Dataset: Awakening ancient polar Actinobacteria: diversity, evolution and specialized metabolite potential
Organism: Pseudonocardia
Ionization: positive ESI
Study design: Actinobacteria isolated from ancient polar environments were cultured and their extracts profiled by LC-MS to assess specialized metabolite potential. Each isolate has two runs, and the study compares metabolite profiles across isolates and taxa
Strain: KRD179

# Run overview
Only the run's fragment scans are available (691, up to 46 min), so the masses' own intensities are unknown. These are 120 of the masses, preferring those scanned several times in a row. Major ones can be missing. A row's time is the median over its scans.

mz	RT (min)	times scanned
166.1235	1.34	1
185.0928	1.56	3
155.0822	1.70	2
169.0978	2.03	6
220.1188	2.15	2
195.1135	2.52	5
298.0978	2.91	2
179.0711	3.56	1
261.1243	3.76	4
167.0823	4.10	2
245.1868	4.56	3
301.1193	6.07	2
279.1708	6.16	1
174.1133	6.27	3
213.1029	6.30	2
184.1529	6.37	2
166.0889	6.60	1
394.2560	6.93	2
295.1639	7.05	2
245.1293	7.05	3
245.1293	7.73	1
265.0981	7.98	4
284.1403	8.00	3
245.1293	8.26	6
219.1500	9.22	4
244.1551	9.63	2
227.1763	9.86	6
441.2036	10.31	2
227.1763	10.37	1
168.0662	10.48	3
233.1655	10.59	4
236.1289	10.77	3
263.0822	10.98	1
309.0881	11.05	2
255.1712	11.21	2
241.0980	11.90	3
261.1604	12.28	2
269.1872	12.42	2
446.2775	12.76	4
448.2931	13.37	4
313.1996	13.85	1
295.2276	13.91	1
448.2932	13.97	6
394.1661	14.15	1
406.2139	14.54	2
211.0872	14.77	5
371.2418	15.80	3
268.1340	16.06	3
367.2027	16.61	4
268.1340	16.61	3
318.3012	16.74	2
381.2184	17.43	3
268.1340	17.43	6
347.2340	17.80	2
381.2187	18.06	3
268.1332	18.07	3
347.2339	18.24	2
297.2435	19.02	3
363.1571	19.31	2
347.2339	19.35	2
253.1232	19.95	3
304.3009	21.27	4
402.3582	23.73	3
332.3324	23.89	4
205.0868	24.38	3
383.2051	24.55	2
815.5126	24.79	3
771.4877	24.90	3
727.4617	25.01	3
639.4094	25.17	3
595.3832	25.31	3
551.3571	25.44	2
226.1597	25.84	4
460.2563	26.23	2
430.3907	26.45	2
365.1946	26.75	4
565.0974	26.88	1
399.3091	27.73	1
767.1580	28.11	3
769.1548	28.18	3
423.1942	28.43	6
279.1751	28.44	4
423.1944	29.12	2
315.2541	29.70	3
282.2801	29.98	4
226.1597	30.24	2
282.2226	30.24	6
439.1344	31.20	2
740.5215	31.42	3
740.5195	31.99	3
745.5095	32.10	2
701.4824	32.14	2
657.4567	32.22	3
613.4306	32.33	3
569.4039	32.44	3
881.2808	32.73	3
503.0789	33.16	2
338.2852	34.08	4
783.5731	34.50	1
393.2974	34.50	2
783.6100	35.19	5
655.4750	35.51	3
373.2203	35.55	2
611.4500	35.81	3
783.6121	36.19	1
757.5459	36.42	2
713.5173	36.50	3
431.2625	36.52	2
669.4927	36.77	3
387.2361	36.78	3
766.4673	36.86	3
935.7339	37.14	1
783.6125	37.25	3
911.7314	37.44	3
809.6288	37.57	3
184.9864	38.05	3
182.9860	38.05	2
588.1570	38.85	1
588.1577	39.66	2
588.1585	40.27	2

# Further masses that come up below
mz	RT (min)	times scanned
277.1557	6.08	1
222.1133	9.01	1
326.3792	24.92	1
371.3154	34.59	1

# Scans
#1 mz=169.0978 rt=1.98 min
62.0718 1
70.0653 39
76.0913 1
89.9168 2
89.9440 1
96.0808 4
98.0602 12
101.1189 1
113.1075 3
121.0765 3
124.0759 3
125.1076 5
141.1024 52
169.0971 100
[M+H]+ of C8H12N2O2; best candidate, uncertain: Cyclo(-Ala-Pro), CC1N=C(O)C2CCCN2C1=O. Confidence 0.68. Likely class: Carboxylic acids and derivatives.
Chance of each structure for C8H12N2O2 [M+H]+:
0.68 Cyclo(-Ala-Pro), CC1N=C(O)C2CCCN2C1=O
0.03 CC1C(=O)NC(=O)C2CCCN12
0.29 other
Annotated peaks:
169.0971: precursor
141.1024: C7H13N2O+
125.1076: C7H13N2+
124.0759: C7H10NO+
121.0765: C7H9N2+
113.1075: C6H13N2+
98.0602: C5H8NO+
96.0808: C6H10N+
70.0653: C4H8N+

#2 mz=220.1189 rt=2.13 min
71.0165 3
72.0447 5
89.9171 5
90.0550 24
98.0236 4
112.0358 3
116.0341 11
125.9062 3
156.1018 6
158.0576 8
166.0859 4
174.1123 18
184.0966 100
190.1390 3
Level 2: pantothenic acid | C9H17NO5 | [M+H]+ | CC(C)(CO)C(O)C(=O)NCCC(=O)O. Belongs to Organooxygen compounds.
Annotated peaks:
184.0966: C9H14NO3+
174.1123: C8H16NO3+
166.0859: C9H12NO2+
156.1018: C8H14NO2+
116.0341: C4H6NO3+
98.0236: C4H4NO2+
90.0550: C3H8NO2+
72.0447: C3H6NO+

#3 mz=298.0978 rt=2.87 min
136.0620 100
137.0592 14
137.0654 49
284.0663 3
[M+H]+ of C11H15N5O3S, probably 5'-methylthioadenosine, CSCC1OC(n2cnc3c(N)ncnc32)C(O)C1O. Confidence 0.89.
Chance of each structure for C11H15N5O3S [M+H]+:
0.89 5'-methylthioadenosine, CSCC1OC(n2cnc3c(N)ncnc32)C(O)C1O
0.11 other
Annotated peaks:
137.0592: C8H9O2+
136.0620: C5H6N5+ protonated adenine

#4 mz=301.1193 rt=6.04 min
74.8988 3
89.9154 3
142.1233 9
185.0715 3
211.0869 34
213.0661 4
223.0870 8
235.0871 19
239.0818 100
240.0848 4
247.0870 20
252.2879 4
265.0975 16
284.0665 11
[M+H]+ of C16H16N2O4; best candidate, uncertain: 3,4,5-trihydroxy-1-(9H-pyrido[3,4-b]indol-1-yl)pentan-1-one, O=C(CC(O)C(O)CO)c1nccc2c1[nH]c1ccccc12. Confidence 0.54. Likely class: Harmala alkaloids.
Chance of each structure for C16H16N2O4 [M+H]+:
0.54 3,4,5-trihydroxy-1-(9H-pyrido[3,4-b]indol-1-yl)pentan-1-one, O=C(CC(O)C(O)CO)c1nccc2c1[nH]c1ccccc12
0.08 3,4,5-trihydroxy-2-(9H-pyrido[3,4-b]indol-1-yl)pentanal, O=CC(c1nccc2c1[nH]c1ccccc12)C(O)C(O)CO
0.38 other
Annotated peaks:
265.0975: C16H13N2O2+
247.0870: C16H11N2O+
239.0818: C14H11N2O2+
235.0871: C15H11N2O+
223.0870: C14H11N2O+
213.0661: C12H9N2O2+
211.0869: C13H11N2O+

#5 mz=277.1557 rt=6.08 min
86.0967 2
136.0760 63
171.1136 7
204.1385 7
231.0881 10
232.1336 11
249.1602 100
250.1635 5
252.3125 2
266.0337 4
[M+H]+ of C15H20N2O3; a weak lead is Cyclo(Tyr-Leu), CC(C)CC1NC(=O)C(Cc2ccc(O)cc2)NC1=O or something close to it. Confidence 0.59. Likely class: Carboxylic acids and derivatives.
Chance of each structure:
0.39 Cyclo(Tyr-Leu), CC(C)CC1NC(=O)C(Cc2ccc(O)cc2)NC1=O as [M+H]+
0.20 CCC(C)C1NC(=O)C(Cc2ccc(O)cc2)NC1=O as [M+H]+
0.04 H-Leu-Tyr-OH, CC(C)CC(N)C(=O)NC(Cc1ccc(O)cc1)C(=O)O as [M+H-H2O]+
0.03 H-Tyr-Leu-OH, CC(C)CC(NC(=O)C(N)Cc1ccc(O)cc1)C(=O)O as [M+H-H2O]+
0.34 other
Annotated peaks:
249.1602: C14H21N2O2+
232.1336: C14H18NO2+
204.1385: C13H18NO+
171.1136: C8H15N2O2+
136.0760: C8H10NO+

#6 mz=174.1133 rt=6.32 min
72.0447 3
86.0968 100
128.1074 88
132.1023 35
[M+H]+ of C8H15NO3; a weak lead is N-acetyl-l-leucine, CC(=O)NC(CC(C)C)C(=O)O or something close to it. Confidence 0.63.
Annotated peaks:
132.1023: C6H14NO2+
128.1074: C7H14NO+
86.0968: C5H12N+

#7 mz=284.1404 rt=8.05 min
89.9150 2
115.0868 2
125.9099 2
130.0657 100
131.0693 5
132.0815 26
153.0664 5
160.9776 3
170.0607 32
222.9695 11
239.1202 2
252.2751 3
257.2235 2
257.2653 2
Tentative: cyclo(L-Trp-L-Pro) (C16H17N3O2, [M+H]+), O=C1NC(Cc2c[nH]c3ccccc23)C(=O)N2CCCC12, or a close isomer.
Annotated peaks:
170.0607: C11H8NO+
153.0664: C7H9N2O2+
132.0815: C9H10N+
130.0657: C9H8N+
115.0868: C5H11N2O+

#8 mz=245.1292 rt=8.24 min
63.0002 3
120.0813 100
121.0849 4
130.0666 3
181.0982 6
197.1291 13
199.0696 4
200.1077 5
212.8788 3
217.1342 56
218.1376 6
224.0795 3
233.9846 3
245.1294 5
[M+H]+ of C14H16N2O2: cyclo(L-Phe-D-Pro), O=C1NC(Cc2ccccc2)C(=O)N2CCCC12, or an isomer much like it. Confidence 0.93.
Annotated peaks:
245.1294: precursor
217.1342: C13H17N2O+
200.1077: C13H14NO+
181.0982: C9H13N2O2+
120.0813: C8H10N+

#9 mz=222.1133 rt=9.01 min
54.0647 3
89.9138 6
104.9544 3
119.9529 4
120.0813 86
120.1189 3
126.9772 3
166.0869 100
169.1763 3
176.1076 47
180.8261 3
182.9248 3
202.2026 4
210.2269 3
[M+H]+ of C12H15NO3, probably 3-phenyl-2-(propanoylamino)propanoic acid, CCC(=O)NC(Cc1ccccc1)C(=O)O. Confidence 0.73. Likely class: Carboxylic acids and derivatives.
Chance of each structure for C12H15NO3 [M+H]+:
0.73 3-phenyl-2-(propanoylamino)propanoic acid, CCC(=O)NC(Cc1ccccc1)C(=O)O
0.27 other
Annotated peaks:
176.1076: C11H14NO+
166.0869: C9H12NO2+
120.0813: C8H10N+ phenylalanine immonium

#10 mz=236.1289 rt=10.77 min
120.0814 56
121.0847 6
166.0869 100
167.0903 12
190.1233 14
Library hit: Phe-C4:0; C13H17NO3; [M+H]+; CCCC(=O)NC(Cc1ccccc1)C(=O)O.
Annotated peaks:
190.1233: C12H16NO+
166.0869: C9H12NO2+
120.0814: C8H10N+ phenylalanine immonium

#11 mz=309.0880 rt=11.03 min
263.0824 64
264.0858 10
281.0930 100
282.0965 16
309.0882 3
[M+H]+ of C17H12N2O4, probably Flazin, O=C(O)c1cc2c([nH]c3ccccc32)c(-c2ccc(CO)o2)n1. Confidence 0.76.
Chance of each structure for C17H12N2O4 [M+H]+:
0.76 Flazin, O=C(O)c1cc2c([nH]c3ccccc32)c(-c2ccc(CO)o2)n1
0.24 other
Annotated peaks:
309.0882: precursor
281.0930: C16H13N2O3+
263.0824: C16H11N2O2+

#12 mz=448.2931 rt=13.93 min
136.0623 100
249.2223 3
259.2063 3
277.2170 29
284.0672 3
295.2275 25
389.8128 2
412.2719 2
Likely formula C23H37N5O4 ([M+H]+, ion C23H38N5O4+). Confidence 0.76.
Annotated peaks:
295.2275: C18H31O3+
277.2170: C18H29O2+
136.0623: C5H6N5+

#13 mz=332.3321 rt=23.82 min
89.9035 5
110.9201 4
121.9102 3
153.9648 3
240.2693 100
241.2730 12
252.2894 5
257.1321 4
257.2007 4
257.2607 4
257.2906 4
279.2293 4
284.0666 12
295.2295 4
[M]+ of C23H42N; probably Benzyl-dimethyl-tetradecylammonium, CCCCCCCCCCCCCC[N+](C)(C)Cc1ccccc1 or a near isomer. Confidence 0.86. Likely class: Benzene and substituted derivatives. A better scan would help confirm this.
Annotated peaks:
240.2693: C16H34N+

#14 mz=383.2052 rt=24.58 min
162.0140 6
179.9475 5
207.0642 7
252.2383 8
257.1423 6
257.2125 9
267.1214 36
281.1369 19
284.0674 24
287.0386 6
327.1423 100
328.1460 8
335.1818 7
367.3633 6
[M+Na]+ of C18H32O7; best candidate, uncertain: Tributyl citrate, CCCCOC(=O)CC(O)(CC(=O)OCCCC)C(=O)OCCCC. Confidence 0.66. Likely class: Carboxylic acids and derivatives.
Chance of each structure for C18H32O7 [M+Na]+:
0.66 Tributyl citrate, CCCCOC(=O)CC(O)(CC(=O)OCCCC)C(=O)OCCCC
0.18 tris(2-methylpropyl) 2-hydroxypropane-1,2,3-tricarboxylate, CC(C)COC(=O)CC(O)(CC(=O)OCC(C)C)C(=O)OCC(C)C
0.16 other
Annotated peaks:
327.1423: C14H24NaO7+
281.1369: C13H22NaO5+
267.1214: C12H20NaO5+
257.2125: C15H29O3+
207.0642: C9H12NaO4+

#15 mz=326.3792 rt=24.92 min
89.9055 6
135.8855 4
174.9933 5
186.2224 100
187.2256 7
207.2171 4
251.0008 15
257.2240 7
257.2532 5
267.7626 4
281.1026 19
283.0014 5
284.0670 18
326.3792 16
[M]+ of C22H48N; a weak lead is Didecyl-dimethylammonium, CCCCCCCCCC[N+](C)(C)CCCCCCCCCC or something close to it. Confidence 0.66.
Chance of each structure for C22H48N [M]+:
0.39 Didecyl-dimethylammonium, CCCCCCCCCC[N+](C)(C)CCCCCCCCCC
0.61 other
Annotated peaks:
326.3792: precursor
186.2224: C12H28N+

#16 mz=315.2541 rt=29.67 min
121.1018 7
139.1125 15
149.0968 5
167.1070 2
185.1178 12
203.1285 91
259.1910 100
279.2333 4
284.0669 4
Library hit: Dibutyl sebacate; C18H34O4; [M+H]+; CCCCOC(=O)CCCCCCCCC(=O)OCCCC. Class: Lipids and lipid-like molecules > Fatty Acyls.
Annotated peaks:
259.1910: C14H27O4+
203.1285: C10H19O4+
185.1178: C10H17O3+
167.1070: C10H15O2+
149.0968: C10H13O+
139.1125: C9H15O+
121.1018: C9H13+

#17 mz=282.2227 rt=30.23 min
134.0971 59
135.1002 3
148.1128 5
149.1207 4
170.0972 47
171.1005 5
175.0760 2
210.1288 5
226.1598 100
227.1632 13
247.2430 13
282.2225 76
Likely formula C20H27N ([M+H]+, ion C20H28N+). Confidence 1.00. Likely class: Benzene and substituted derivatives.
Chance of each structure for C20H27N [M+H]+:
0.29 DBDPA, CC(C)(C)c1ccc(Nc2ccc(C(C)(C)C)cc2)cc1
0.71 other
Annotated peaks:
282.2225: precursor
226.1598: C16H20N+
210.1288: C15H16N+
170.0972: C12H12N+
148.1128: C10H14N+
134.0971: C9H12N+

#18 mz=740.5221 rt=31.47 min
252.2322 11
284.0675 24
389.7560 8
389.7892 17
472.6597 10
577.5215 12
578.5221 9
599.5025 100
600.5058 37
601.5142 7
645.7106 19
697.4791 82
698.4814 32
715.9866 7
Probably PE 34:1, C39H76NO8P, as [M+Na]+. Confidence 0.75.
Annotated peaks:
697.4791: C37H71NaO8P+
599.5025: C37H68NaO4+
577.5215: C37H69O4+
252.2322: C16H30NO+

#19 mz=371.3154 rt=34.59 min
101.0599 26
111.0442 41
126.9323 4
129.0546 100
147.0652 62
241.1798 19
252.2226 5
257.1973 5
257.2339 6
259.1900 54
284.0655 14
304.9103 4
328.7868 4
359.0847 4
C22H42O4, [M+H]+: Di(2-ethylhexyl) adipate or an isomer (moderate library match). C(C)CCC(CC)COC(=O)CCCCC(=O)OCC(CC)CCCC. Compound class: Fatty Acyls.
Annotated peaks:
259.1900: C14H27O4+
241.1798: C14H25O3+
147.0652: C6H11O4+
129.0546: C6H9O3+
111.0442: C6H7O2+
101.0599: C5H9O2+

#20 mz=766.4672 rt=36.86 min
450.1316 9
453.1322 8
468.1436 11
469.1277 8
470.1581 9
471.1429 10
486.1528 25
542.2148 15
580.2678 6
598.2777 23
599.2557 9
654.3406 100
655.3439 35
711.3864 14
[M+H]+ of C44H59N7O5: Iscotrizinol, CCCCC(CC)COC(=O)c1ccc(Nc2nc(Nc3ccc(C(=O)NC(C)(C)C)cc3)nc(Nc3ccc(C(=O)OCC(CC)CCCC)cc3)n2)cc1, or an isomer much like it. Confidence 0.98. Likely class: Benzene and substituted derivatives.
Chance of each structure for C44H59N7O5 [M+H]+:
0.45 Iscotrizinol, CCCCC(CC)COC(=O)c1ccc(Nc2nc(Nc3ccc(C(=O)NC(C)(C)C)cc3)nc(Nc3ccc(C(=O)OCC(CC)CCCC)cc3)n2)cc1
0.04 CCCCC(CC)COC(=O)c1cccc(Nc2nc(Nc3cccc(C(=O)NC(C)(C)C)c3)nc(Nc3cccc(C(=O)OCC(CC)CCCC)c3)n2)c1 (in silico)
0.51 other
Annotated peaks:
654.3406: C36H44N7O5+
598.2777: C32H36N7O5+
580.2678: C32H34N7O4+
542.2148: C28H28N7O5+
486.1528: C24H20N7O5+
471.1429: C24H19N6O5+
470.1581: C24H20N7O4+
469.1277: C24H17N6O5+
468.1436: C24H18N7O4+
453.1322: C24H17N6O4+

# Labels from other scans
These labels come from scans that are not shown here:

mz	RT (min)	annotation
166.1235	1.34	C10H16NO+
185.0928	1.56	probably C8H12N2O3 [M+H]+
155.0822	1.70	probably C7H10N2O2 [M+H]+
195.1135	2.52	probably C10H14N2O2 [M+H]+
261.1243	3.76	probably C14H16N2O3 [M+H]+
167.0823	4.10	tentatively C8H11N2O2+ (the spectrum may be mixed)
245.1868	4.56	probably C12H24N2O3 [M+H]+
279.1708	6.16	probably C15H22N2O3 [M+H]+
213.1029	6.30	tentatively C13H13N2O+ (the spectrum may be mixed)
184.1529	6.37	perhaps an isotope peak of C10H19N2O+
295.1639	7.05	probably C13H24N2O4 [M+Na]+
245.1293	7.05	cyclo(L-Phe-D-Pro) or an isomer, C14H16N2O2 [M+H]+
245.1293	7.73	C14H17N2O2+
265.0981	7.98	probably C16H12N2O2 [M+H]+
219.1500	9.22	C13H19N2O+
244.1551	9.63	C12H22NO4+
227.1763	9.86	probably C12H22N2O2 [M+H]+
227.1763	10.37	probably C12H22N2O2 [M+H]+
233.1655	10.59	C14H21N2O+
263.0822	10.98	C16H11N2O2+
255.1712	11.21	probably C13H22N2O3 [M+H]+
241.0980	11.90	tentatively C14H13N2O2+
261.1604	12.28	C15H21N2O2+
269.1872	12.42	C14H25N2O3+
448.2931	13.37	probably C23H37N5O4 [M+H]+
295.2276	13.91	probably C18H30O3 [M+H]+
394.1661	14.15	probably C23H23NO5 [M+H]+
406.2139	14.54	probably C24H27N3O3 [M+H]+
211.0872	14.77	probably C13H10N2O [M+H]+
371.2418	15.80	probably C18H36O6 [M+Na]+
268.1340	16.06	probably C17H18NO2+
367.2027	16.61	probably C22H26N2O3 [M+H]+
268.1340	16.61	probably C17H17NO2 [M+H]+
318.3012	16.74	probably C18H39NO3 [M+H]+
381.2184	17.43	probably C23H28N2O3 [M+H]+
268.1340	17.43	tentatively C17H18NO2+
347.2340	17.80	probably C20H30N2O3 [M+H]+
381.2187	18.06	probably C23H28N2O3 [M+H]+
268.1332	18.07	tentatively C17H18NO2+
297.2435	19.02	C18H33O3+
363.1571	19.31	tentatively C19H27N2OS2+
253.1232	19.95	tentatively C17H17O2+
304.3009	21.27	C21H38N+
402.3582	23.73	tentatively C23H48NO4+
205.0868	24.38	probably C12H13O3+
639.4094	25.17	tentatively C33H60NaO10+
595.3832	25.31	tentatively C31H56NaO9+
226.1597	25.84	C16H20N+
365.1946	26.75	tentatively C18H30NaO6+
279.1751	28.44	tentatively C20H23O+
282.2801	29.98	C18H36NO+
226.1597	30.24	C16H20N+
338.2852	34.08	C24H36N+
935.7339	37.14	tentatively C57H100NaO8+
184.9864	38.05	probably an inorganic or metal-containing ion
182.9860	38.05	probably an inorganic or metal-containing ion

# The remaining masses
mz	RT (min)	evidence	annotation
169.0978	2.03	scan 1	tentatively Cyclo(-Ala-Pro), C8H12N2O2 [M+H]+
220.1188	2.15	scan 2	putatively pantothenic acid, C9H17NO5 [M+H]+
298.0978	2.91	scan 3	likely 5'-methylthioadenosine, C11H15N5O3S [M+H]+
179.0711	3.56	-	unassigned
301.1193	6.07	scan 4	tentatively 3,4,5-trihydroxy-1-(9H-pyrido[3,4-b]indol-1-yl)pentan-1-one, C16H16N2O4 [M+H]+
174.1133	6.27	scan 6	tentatively N-acetyl-l-leucine or an isomer, C8H15NO3 [M+H]+
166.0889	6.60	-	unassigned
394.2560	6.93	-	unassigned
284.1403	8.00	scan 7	tentatively cyclo(L-Trp-L-Pro) or an isomer, C16H17N3O2 [M+H]+
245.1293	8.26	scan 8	cyclo(L-Phe-D-Pro) or an isomer, C14H16N2O2 [M+H]+
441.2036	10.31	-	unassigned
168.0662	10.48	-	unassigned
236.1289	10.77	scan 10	putatively Phe-C4:0, C13H17NO3 [M+H]+
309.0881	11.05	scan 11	likely Flazin, C17H12N2O4 [M+H]+
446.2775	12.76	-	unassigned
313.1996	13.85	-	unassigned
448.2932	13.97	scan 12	probably C23H37N5O4 [M+H]+
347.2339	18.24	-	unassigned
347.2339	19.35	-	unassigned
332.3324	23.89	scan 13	likely Benzyl-dimethyl-tetradecylammonium or an isomer, C23H42N [M]+, usually a lab contaminant
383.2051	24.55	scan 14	tentatively Tributyl citrate, C18H32O7 [M+Na]+, usually a lab contaminant
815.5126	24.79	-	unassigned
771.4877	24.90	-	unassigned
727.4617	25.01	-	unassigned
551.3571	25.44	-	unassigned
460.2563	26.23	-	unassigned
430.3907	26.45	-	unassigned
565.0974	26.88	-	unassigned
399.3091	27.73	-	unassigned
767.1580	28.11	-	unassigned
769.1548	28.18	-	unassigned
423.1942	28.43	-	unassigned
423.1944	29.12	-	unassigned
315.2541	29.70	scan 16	putatively Dibutyl sebacate, C18H34O4 [M+H]+, usually a lab contaminant
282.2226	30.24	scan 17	probably C20H27N [M+H]+
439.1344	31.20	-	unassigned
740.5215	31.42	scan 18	likely PE 34:1, C39H76NO8P [M+Na]+
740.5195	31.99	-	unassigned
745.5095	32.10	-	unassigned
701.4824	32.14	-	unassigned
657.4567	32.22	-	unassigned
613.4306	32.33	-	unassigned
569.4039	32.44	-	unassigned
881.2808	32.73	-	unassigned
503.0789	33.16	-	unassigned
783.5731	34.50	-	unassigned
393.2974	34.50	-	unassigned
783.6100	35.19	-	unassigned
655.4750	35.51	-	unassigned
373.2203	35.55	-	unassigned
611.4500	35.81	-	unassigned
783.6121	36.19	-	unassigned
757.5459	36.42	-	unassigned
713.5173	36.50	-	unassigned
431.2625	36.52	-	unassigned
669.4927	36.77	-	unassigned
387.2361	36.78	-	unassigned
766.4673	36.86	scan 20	Iscotrizinol or an isomer, C44H59N7O5 [M+H]+, usually a lab contaminant
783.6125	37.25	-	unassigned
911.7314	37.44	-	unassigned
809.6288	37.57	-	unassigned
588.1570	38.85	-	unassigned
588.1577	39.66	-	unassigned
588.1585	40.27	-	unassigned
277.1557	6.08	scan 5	tentatively Cyclo(Tyr-Leu) or an isomer, C15H20N2O3 [M+H]+
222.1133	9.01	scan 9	likely 3-phenyl-2-(propanoylamino)propanoic acid, C12H15NO3 [M+H]+
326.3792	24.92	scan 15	tentatively Didecyl-dimethylammonium or an isomer, C22H48N [M]+, usually a lab contaminant
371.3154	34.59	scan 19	tentatively Di(2-ethylhexyl) adipate or an isomer, C22H42O4 [M+H]+, usually a lab contaminant

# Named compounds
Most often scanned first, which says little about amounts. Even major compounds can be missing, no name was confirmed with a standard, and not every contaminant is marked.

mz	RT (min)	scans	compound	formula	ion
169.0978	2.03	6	tentatively Cyclo(-Ala-Pro)	C8H12N2O2	[M+H]+
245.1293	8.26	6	cyclo(L-Phe-D-Pro) or an isomer	C14H16N2O2	[M+H]+
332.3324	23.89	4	likely Benzyl-dimethyl-tetradecylammonium or an isomer, usually a lab contaminant	C23H42N	[M]+
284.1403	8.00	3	tentatively cyclo(L-Trp-L-Pro) or an isomer	C16H17N3O2	[M+H]+
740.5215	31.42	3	likely PE 34:1	C39H76NO8P	[M+Na]+
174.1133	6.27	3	tentatively N-acetyl-l-leucine or an isomer	C8H15NO3	[M+H]+
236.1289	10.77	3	putatively Phe-C4:0	C13H17NO3	[M+H]+
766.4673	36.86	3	Iscotrizinol or an isomer, usually a lab contaminant	C44H59N7O5	[M+H]+
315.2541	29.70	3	putatively Dibutyl sebacate, usually a lab contaminant	C18H34O4	[M+H]+
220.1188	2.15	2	putatively pantothenic acid	C9H17NO5	[M+H]+
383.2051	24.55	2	tentatively Tributyl citrate, usually a lab contaminant	C18H32O7	[M+Na]+
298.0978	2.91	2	likely 5'-methylthioadenosine	C11H15N5O3S	[M+H]+
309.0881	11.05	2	likely Flazin	C17H12N2O4	[M+H]+
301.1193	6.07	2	tentatively 3,4,5-trihydroxy-1-(9H-pyrido[3,4-b]indol-1-yl)pentan-1-one	C16H16N2O4	[M+H]+
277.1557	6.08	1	tentatively Cyclo(Tyr-Leu) or an isomer	C15H20N2O3	[M+H]+
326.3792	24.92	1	tentatively Didecyl-dimethylammonium or an isomer, usually a lab contaminant	C22H48N	[M]+
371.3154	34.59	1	tentatively Di(2-ethylhexyl) adipate or an isomer, usually a lab contaminant	C22H42O4	[M+H]+
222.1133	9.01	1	likely 3-phenyl-2-(propanoylamino)propanoic acid	C12H15NO3	[M+H]+